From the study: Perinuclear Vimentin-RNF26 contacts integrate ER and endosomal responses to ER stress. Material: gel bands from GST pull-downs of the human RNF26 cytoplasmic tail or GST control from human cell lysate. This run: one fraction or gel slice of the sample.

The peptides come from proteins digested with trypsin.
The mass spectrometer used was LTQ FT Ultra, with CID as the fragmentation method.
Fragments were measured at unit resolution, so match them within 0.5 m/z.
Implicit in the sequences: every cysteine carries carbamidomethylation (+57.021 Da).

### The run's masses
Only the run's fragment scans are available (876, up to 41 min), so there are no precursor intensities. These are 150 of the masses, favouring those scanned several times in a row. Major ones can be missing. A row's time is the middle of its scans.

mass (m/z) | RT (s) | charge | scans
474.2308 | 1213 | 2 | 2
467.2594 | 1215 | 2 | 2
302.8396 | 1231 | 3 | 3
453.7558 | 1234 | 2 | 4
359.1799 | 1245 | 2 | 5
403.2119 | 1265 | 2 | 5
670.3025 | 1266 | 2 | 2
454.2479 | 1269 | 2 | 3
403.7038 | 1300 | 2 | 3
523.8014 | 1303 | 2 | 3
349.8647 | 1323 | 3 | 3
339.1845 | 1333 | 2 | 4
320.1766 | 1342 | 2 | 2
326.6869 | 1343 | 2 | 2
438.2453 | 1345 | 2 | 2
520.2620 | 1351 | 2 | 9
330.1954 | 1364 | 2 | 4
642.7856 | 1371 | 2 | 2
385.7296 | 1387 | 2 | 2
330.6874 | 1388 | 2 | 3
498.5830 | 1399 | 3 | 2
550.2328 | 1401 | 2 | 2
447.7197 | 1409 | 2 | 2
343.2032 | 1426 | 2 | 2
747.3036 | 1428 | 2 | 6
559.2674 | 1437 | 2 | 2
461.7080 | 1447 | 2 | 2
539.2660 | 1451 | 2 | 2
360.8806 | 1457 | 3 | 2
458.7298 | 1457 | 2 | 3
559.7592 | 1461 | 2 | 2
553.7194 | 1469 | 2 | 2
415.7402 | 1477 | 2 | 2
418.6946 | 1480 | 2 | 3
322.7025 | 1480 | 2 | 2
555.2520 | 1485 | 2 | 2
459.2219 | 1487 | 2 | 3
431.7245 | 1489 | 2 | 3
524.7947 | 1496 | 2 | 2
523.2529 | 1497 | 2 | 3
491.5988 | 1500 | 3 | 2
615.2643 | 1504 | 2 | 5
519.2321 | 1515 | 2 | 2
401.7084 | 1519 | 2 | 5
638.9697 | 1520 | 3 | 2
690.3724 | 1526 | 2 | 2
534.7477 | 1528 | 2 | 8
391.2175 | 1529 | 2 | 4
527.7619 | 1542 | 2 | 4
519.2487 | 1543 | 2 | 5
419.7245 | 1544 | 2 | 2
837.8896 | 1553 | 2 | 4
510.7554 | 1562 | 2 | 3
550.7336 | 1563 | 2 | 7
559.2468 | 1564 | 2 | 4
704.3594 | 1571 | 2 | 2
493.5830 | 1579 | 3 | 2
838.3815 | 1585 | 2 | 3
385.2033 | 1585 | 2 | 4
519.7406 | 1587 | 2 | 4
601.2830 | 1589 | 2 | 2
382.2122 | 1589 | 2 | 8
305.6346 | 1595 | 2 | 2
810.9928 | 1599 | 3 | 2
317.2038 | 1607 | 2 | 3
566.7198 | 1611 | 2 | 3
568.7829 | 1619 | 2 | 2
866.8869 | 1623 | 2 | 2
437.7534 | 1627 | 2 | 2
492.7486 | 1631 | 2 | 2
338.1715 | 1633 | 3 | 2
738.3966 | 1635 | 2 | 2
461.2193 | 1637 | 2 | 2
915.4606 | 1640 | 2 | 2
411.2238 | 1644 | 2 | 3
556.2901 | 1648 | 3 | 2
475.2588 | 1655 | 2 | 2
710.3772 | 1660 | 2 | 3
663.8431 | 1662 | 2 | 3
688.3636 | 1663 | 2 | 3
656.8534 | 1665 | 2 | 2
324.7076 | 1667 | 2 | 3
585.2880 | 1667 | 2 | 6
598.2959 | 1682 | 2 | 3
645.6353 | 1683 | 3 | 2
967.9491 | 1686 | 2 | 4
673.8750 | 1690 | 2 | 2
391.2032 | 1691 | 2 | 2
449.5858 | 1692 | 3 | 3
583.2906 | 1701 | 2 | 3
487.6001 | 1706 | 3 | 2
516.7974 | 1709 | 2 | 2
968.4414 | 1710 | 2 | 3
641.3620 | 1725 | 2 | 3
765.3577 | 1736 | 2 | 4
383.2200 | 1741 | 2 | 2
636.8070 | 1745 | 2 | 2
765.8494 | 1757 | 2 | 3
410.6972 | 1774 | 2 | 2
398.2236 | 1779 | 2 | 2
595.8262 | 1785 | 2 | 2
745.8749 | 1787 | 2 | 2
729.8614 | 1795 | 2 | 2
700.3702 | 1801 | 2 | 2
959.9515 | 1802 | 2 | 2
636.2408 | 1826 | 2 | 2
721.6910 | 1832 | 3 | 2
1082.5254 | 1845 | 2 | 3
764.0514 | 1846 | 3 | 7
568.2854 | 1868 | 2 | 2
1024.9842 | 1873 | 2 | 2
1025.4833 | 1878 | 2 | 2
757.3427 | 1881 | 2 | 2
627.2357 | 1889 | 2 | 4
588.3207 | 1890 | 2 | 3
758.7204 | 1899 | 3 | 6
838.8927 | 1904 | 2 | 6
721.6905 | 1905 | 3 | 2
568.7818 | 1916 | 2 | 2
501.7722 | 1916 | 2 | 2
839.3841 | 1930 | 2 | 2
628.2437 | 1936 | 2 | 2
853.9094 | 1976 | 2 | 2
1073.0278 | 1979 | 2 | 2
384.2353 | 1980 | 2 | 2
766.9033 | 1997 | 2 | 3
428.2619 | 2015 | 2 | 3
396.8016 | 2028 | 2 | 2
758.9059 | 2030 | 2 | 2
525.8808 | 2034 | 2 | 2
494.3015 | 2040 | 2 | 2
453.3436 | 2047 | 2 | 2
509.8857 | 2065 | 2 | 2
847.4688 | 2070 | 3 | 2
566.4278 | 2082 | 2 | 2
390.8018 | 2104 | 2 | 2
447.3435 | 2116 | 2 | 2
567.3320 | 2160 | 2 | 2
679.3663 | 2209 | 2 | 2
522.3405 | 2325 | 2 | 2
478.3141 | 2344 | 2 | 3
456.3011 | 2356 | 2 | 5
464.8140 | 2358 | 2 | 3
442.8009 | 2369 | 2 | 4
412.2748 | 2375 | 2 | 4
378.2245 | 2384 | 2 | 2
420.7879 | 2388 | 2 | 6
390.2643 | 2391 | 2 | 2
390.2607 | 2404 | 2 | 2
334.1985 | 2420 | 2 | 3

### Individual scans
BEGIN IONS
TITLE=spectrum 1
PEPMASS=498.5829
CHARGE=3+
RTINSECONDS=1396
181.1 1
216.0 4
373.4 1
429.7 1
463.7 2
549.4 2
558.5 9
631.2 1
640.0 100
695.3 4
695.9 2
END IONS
Sequence: SQYEQLAEQNRK
Confidence: very likely, 90%
Peak annotations: 216.0 b2 | 463.7 y11-H2O(3+) | 549.4 y9-H2O(2+) | 558.5 y9(2+) | 640.0 y10(2+)

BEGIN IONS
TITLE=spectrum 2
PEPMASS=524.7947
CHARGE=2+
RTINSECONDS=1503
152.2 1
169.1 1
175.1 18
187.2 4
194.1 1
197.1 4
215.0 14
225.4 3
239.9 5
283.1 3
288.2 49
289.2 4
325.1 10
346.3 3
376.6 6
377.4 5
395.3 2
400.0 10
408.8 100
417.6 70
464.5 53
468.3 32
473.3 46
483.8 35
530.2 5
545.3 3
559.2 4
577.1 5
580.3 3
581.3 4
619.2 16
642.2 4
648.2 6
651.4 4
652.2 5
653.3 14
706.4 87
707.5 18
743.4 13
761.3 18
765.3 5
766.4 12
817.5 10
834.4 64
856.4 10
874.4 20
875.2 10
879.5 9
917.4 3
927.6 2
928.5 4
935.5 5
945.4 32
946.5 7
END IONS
Sequence: LTQSM(ox)AIIR
Confidence: near certain, 99%
Peak annotations: 175.1 y1 | 187.2 a2 | 197.1 b2-H2O | 215.0 b2 | 288.2 y2 | 325.1 b3-H2O | 408.8 y7-H2O(2+) | 417.6 y7(2+) | 468.3 y8(2+) | 559.2 b5-H2O | 577.1 b5 | 619.2 y5 | 648.2 b6 | 706.4 y6 | 707.5 y6+i | 743.4 b7-H2O | 761.3 b7 | 834.4 y7 | 856.4 b8-H2O | 874.4 b8 | 875.2 b8+i | 917.4 y8-H2O | 935.5 y8

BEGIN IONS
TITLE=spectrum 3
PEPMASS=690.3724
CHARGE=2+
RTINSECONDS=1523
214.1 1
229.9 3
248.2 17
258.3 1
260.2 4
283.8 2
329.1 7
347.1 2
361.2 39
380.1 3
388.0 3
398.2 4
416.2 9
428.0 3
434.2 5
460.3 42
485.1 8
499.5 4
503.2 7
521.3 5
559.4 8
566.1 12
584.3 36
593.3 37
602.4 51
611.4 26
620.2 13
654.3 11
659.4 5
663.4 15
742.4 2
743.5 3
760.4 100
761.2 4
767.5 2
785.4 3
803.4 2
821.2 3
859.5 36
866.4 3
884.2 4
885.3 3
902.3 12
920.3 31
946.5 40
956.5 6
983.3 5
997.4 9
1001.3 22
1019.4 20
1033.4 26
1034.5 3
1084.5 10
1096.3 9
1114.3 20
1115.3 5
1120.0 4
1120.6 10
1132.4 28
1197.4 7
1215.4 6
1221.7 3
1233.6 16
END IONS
Sequence: SATSSSVSNVVITK
Confidence: near certain, 99%
Peak annotations: 229.9 y2-H2O | 248.2 y2 | 260.2 b3 | 329.1 b4-H2O | 347.1 b4 | 361.2 y3 | 416.2 b5-H2O | 434.2 b5 | 460.3 y4 | 503.2 b6-H2O | 521.3 b6 | 559.4 y5 | 602.4 y12-H2O(2+) or b7-H2O | 611.4 y12(2+) | 620.2 b7 | 742.4 y7-H2O | 760.4 y7 | 761.2 y7+i | 803.4 b9-H2O | 821.2 b9 | 859.5 y8 | 902.3 b10-H2O | 920.3 b10 | 946.5 y9 | 1001.3 b11-H2O | 1019.4 b11 | 1033.4 y10 | 1034.5 y10+i | 1120.6 y11 | 1132.4 b12 | 1221.7 y12 | 1233.6 b13

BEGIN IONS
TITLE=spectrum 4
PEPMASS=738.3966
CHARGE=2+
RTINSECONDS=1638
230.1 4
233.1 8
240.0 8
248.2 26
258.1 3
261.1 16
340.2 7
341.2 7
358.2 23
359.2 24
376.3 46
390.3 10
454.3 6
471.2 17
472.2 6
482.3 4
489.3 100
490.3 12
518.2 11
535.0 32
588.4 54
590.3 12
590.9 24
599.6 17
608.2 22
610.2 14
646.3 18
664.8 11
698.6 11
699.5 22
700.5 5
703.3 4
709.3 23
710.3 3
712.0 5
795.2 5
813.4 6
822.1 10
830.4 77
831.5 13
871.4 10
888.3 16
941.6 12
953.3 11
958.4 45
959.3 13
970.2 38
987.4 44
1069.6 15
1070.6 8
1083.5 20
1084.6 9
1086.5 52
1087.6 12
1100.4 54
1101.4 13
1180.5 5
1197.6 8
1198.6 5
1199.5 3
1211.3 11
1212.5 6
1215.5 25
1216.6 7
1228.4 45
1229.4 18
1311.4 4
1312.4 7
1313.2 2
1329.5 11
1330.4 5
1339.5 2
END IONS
Sequence: FLEQQNQVLQTK
Confidence: near certain, 99%
Peak annotations: 230.1 y2-H2O | 233.1 a2 | 248.2 y2 | 261.1 b2 | 358.2 y3-H2O | 376.3 y3 | 390.3 b3 | 471.2 y4-H2O | 489.3 y4 | 490.3 y4+i | 518.2 b4 | 588.4 y5 | 608.2 y10(2+) | 646.3 b5 | 664.8 y11(2+) | 813.4 y7-NH3 | 830.4 y7 | 831.5 y7+i | 871.4 b7-NH3 | 888.3 b7 | 958.4 y8 | 959.3 y8+i | 987.4 b8 | 1069.6 y9-NH3 | 1070.6 y9-NH3+i | 1083.5 b9-NH3 | 1084.6 b9-NH3+i | 1086.5 y9 | 1087.6 y9+i | 1100.4 b9 | 1101.4 b9+i | 1197.6 y10-H2O | 1215.5 y10 | 1216.6 y10+i | 1228.4 b10 | 1229.4 b10+i | 1329.5 b11 | 1330.4 b11+i

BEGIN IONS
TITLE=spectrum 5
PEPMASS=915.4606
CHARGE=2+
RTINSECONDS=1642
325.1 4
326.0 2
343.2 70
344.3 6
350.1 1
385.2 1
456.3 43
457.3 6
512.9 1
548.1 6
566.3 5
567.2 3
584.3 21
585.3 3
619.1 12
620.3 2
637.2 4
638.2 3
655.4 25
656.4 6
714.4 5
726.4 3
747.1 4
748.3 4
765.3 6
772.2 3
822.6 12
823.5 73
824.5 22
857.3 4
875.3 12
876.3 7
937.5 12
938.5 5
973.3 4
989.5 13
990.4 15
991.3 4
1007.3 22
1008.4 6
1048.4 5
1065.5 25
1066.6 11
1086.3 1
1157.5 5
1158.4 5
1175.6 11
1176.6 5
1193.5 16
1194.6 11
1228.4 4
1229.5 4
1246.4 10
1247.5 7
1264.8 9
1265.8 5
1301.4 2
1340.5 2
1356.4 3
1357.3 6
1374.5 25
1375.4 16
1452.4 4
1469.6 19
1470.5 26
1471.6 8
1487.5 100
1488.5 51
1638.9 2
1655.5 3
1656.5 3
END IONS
Sequence: SVTDYAQQNPAAQIPAR
Confidence: near certain, 99%
Peak annotations: 325.1 y3-H2O | 343.2 y3 | 385.2 b4-H2O | 456.3 y4 | 457.3 y4+i | 548.1 b5-H2O | 584.3 y5 | 585.3 y5+i | 619.1 b6-H2O | 620.3 b6-H2O+i | 637.2 b6 | 655.4 y6 | 656.4 y6+i | 714.4 y13(2+) | 726.4 y7 | 748.3 b7-NH3 | 765.3 b7 | 822.6 y15(2+) | 823.5 y8 | 824.5 y8+i | 875.3 b8-H2O | 937.5 y9 | 938.5 y9+i | 989.5 b9-H2O | 990.4 b9-NH3 | 991.3 b9-NH3+i | 1007.3 b9 | 1008.4 b9+i | 1065.5 y10 | 1066.6 y10+i | 1157.5 b11-H2O | 1175.6 b11 | 1193.5 y11 | 1194.6 y11+i | 1228.4 b12-H2O | 1246.4 b12 | 1264.8 y12 | 1265.8 y12+i | 1374.5 b13 | 1375.4 b13+i | 1469.6 b14-H2O | 1487.5 b14 | 1488.5 b14+i | 1638.9 b16-NH3

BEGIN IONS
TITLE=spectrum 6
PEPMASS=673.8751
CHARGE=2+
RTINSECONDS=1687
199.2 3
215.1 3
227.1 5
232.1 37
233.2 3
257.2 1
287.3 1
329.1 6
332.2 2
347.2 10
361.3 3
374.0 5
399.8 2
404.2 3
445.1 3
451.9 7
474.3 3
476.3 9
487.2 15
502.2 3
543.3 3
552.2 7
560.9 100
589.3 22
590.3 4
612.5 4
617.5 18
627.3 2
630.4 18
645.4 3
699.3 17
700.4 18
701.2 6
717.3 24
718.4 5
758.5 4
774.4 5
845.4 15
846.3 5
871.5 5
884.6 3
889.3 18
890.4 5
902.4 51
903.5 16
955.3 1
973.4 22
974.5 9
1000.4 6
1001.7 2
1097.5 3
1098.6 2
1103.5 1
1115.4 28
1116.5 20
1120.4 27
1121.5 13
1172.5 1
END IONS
Sequence: LIFAGKQLEDGR
Confidence: near certain, 99%
Peak annotations: 199.2 a2 | 215.1 y2-NH3 | 227.1 b2 | 232.1 y2 | 329.1 y3-H2O | 347.2 y3 | 374.0 b3 | 445.1 b4 | 451.9 y8(2+) | 474.3 a5 | 476.3 y4 | 487.2 y9(2+) | 502.2 b5 | 560.9 y10(2+) | 589.3 y5 | 590.3 y5+i | 612.5 b6-H2O | 617.5 y11(2+) | 630.4 b6 | 699.3 y6-H2O | 700.4 y6-NH3 | 701.2 y6-NH3+i | 717.3 y6 | 718.4 y6+i | 758.5 b7 | 845.4 y7 | 846.3 y7+i | 871.5 b8 | 902.4 y8 | 903.5 y8+i | 973.4 y9 | 974.5 y9+i | 1000.4 b9 | 1097.5 b10-H2O | 1103.5 y10-NH3 | 1115.4 b10 | 1116.5 b10+i | 1120.4 y10 | 1121.5 y10+i | 1172.5 b11

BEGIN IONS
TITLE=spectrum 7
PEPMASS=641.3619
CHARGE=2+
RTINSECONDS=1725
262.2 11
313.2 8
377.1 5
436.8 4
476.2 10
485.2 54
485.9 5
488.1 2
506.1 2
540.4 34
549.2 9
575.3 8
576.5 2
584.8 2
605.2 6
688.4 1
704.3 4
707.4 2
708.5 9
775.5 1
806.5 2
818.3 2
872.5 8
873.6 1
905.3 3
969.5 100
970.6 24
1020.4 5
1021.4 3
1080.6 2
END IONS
Sequence: LAQPPSLVVDSR
Confidence: near certain, 99%
Peak annotations: 262.2 y2 | 313.2 b3 | 377.1 y3 | 436.8 y8(2+) | 476.2 y4 | 485.2 y9(2+) | 540.4 y10-H2O(2+) | 549.2 y10(2+) | 575.3 y5 | 576.5 y5+i | 707.4 b7 | 806.5 b8 | 872.5 y8 | 873.6 y8+i | 969.5 y9 | 970.6 y9+i | 1020.4 b10 | 1021.4 b10+i | 1080.6 y10-NH3

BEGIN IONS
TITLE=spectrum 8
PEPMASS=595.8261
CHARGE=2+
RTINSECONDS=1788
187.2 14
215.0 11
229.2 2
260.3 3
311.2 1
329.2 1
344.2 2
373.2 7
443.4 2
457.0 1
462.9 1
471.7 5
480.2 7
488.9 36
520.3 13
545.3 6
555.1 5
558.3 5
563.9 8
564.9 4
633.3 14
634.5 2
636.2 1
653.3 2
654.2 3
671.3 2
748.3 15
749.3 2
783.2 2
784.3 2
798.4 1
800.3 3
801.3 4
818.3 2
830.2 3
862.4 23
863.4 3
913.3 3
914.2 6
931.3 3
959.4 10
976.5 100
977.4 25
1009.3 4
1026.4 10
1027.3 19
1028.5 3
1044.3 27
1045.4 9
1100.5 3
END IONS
Sequence: TLNNDIM(ox)LIK
Confidence: near certain, 99%
Peak annotations: 187.2 a2 | 215.0 b2 | 260.3 y2 | 373.2 y3 | 488.9 y8(2+) | 520.3 y4 | 545.3 y9(2+) | 558.3 b5 | 633.3 y5 | 634.5 y5+i | 653.3 b6-H2O | 654.2 b6-NH3 | 671.3 b6 | 748.3 y6 | 749.3 y6+i | 800.3 b7-H2O | 801.3 b7-NH3 | 818.3 b7 | 862.4 y7 | 863.4 y7+i | 913.3 b8-H2O | 931.3 b8 | 959.4 y8-NH3 | 976.5 y8 | 977.4 y8+i | 1026.4 b9-H2O | 1027.3 b9-NH3 | 1028.5 b9-NH3+i

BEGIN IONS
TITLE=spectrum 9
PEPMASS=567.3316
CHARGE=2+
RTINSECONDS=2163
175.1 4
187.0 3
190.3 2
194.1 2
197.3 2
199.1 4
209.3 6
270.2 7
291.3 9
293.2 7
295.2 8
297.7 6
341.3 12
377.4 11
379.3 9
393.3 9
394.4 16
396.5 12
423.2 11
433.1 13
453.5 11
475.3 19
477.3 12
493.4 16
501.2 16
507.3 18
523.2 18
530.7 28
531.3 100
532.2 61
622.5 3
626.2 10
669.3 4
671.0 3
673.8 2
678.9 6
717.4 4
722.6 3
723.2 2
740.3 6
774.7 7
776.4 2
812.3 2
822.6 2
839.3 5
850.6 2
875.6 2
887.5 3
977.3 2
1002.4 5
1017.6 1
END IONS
Sequence: GILQTLNVYL
Confidence: likely, 80%
Peak annotations: 295.2 y2 | 394.4 y3 or b4-H2O | 626.2 b6 | 740.3 b7 | 850.6 y7

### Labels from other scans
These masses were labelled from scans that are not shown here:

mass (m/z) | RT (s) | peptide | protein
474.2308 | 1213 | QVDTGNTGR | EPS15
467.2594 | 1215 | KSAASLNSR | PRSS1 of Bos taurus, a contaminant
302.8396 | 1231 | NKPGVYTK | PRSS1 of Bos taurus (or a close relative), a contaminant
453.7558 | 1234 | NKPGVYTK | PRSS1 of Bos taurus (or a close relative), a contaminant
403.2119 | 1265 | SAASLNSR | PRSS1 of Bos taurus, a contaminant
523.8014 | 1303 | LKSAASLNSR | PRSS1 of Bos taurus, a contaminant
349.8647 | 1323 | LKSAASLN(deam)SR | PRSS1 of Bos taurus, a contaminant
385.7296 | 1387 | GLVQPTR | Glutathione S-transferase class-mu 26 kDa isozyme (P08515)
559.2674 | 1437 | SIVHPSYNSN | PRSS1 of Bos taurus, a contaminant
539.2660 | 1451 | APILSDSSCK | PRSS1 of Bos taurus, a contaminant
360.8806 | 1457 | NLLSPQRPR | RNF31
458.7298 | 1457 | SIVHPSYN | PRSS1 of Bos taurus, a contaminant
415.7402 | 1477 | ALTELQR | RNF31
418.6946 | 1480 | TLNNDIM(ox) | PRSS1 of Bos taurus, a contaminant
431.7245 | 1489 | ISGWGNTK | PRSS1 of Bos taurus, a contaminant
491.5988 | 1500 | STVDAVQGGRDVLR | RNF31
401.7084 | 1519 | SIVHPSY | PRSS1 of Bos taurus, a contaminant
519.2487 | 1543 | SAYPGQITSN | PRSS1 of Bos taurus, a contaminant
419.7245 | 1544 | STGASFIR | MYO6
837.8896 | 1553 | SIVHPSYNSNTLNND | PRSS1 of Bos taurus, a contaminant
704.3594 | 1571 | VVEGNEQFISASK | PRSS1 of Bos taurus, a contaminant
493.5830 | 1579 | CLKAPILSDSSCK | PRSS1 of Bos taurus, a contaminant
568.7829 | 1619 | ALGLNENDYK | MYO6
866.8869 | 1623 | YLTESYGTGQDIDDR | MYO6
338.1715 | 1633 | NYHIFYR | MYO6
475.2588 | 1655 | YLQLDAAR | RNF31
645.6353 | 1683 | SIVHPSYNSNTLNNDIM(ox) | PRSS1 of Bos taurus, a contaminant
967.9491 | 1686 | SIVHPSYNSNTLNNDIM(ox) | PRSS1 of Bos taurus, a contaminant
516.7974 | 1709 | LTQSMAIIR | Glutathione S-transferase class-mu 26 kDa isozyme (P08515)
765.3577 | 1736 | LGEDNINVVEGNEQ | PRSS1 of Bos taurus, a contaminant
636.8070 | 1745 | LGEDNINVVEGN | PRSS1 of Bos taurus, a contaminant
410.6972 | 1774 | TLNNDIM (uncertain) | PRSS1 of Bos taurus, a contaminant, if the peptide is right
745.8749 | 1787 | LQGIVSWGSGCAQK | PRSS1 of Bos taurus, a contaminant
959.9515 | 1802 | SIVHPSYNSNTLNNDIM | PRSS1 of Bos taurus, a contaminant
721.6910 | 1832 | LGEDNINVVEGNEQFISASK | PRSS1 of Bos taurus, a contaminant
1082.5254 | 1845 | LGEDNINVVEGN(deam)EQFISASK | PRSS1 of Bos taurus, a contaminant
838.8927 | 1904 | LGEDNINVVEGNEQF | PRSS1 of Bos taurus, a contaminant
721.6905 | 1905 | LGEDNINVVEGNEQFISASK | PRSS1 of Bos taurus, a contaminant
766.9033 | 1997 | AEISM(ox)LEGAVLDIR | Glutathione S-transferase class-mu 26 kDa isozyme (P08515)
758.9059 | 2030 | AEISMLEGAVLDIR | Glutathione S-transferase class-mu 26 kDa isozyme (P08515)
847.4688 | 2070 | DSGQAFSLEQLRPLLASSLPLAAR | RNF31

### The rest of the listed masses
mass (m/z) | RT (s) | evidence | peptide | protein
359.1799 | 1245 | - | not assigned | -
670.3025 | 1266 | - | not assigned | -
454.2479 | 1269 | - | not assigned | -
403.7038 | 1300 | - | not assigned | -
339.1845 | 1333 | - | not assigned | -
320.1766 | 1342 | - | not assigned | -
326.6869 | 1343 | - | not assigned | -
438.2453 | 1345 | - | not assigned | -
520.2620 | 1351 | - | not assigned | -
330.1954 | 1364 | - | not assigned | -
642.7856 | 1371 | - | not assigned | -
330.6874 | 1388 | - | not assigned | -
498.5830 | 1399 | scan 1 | SQYEQLAEQNRK | KRT10 (or a close relative), a contaminant
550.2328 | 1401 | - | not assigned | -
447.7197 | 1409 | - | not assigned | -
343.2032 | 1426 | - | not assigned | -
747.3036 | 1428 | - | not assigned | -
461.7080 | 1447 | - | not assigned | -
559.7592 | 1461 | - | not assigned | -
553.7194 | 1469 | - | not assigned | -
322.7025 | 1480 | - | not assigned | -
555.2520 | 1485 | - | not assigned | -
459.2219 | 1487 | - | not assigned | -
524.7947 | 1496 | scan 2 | LTQSM(ox)AIIR | Glutathione S-transferase class-mu 26 kDa isozyme (P08515)
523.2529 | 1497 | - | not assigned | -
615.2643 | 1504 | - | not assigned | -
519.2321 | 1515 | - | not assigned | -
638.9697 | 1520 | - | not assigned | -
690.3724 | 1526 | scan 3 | SATSSSVSNVVITK | EPS15
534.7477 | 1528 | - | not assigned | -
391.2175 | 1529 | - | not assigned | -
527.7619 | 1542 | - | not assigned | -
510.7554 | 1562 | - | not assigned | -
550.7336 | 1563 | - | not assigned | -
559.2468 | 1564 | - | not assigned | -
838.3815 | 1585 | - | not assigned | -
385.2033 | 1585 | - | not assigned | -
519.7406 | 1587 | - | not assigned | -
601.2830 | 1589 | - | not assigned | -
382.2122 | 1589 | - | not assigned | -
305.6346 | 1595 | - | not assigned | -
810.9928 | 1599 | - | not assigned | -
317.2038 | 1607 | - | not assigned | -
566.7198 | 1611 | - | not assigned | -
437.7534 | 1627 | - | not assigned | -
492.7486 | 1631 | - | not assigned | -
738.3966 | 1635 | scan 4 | FLEQQNQVLQTK | KRT1 (or a close relative), a contaminant
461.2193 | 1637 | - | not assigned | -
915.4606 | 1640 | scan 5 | SVTDYAQQNPAAQIPAR | a variant or close relative of MYO6
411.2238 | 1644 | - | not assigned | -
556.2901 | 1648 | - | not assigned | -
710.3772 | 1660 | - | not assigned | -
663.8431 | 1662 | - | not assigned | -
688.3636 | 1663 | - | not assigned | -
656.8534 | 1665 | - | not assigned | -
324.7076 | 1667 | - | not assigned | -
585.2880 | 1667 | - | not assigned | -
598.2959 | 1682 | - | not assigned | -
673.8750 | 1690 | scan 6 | LIFAGKQLEDGR | UBA52 (or a close relative)
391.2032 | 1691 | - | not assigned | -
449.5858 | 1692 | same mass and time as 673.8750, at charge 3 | LIFAGKQLEDGR | UBA52 (or a close relative)
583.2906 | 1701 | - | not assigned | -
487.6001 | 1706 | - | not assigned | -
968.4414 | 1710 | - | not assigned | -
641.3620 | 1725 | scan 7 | LAQPPSLVVDSR | RNF31
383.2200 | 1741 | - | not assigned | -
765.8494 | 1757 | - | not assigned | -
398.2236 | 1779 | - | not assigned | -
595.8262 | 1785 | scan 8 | TLNNDIM(ox)LIK | PRSS1 of Bos taurus, a contaminant
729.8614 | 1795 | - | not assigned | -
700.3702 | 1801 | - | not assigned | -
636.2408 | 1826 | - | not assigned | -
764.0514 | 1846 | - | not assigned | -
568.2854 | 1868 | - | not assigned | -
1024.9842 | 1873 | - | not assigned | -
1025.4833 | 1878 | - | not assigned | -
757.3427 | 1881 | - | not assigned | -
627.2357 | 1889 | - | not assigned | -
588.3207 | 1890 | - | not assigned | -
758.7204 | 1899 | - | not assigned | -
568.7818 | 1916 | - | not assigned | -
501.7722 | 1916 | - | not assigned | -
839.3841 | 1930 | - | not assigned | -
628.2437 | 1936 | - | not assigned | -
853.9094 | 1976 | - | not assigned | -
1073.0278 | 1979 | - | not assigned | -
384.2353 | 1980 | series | probably an ethoxylated polymer, in a series 44.026 Da apart in neutral mass | -
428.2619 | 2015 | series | probably an ethoxylated polymer, in a series 44.026 Da apart in neutral mass | -
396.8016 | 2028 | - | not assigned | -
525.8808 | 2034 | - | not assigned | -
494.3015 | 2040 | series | probably an ethoxylated polymer, in a series 44.026 Da apart in neutral mass | -
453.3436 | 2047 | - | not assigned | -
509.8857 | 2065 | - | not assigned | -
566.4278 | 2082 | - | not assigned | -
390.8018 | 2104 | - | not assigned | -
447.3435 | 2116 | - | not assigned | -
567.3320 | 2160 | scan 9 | GILQTLNVYL (uncertain) | RNF26, if the peptide is right
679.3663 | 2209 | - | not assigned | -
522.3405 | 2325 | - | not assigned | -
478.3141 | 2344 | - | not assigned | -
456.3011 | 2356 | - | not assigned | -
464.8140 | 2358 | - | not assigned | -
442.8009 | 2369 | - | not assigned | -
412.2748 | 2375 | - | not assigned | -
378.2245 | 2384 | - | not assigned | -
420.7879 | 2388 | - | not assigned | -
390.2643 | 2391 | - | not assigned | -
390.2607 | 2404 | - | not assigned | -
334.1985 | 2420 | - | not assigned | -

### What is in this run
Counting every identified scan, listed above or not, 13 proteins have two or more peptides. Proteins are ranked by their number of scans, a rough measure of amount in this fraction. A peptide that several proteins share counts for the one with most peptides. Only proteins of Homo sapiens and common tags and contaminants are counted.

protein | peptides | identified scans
Serine protease 1 (PRSS1, P00760, Bos taurus), a common contaminant | 43 | 125
Ubiquitin-ribosomal protein eL40 fusion protein (UBA52, P62987) (or a close relative) | 8 | 40
Unconventional myosin-VI (MYO6, Q9UM54) | 29 | 36
E3 ubiquitin-protein ligase RNF31 (RNF31, Q96EP0) | 19 | 24
Glutathione S-transferase class-mu 26 kDa isozyme (P08515, Schistosoma japonicum) | 6 | 14
Calpain-15 (CAPN15, O75808) | 11 | 13
Keratin, type II cytoskeletal 1 (KRT1, P04264), a common contaminant | 6 | 8
Keratin, type I cytoskeletal 10 (KRT10, P13645), a common contaminant | 5 | 5
Epidermal growth factor receptor substrate 15 (EPS15, P42566) | 3 | 5
E3 ubiquitin-protein ligase RNF26 (RNF26, Q9BY78) | 3 | 4
Keratin, type II cytoskeletal 2 epidermal (KRT2, P35908), a common contaminant | 3 | 3
Keratin, type I cytoskeletal 9 (KRT9, P35527), a common contaminant | 2 | 2
Glutathione S-transferase P (GSTP1, P09211) | 2 | 2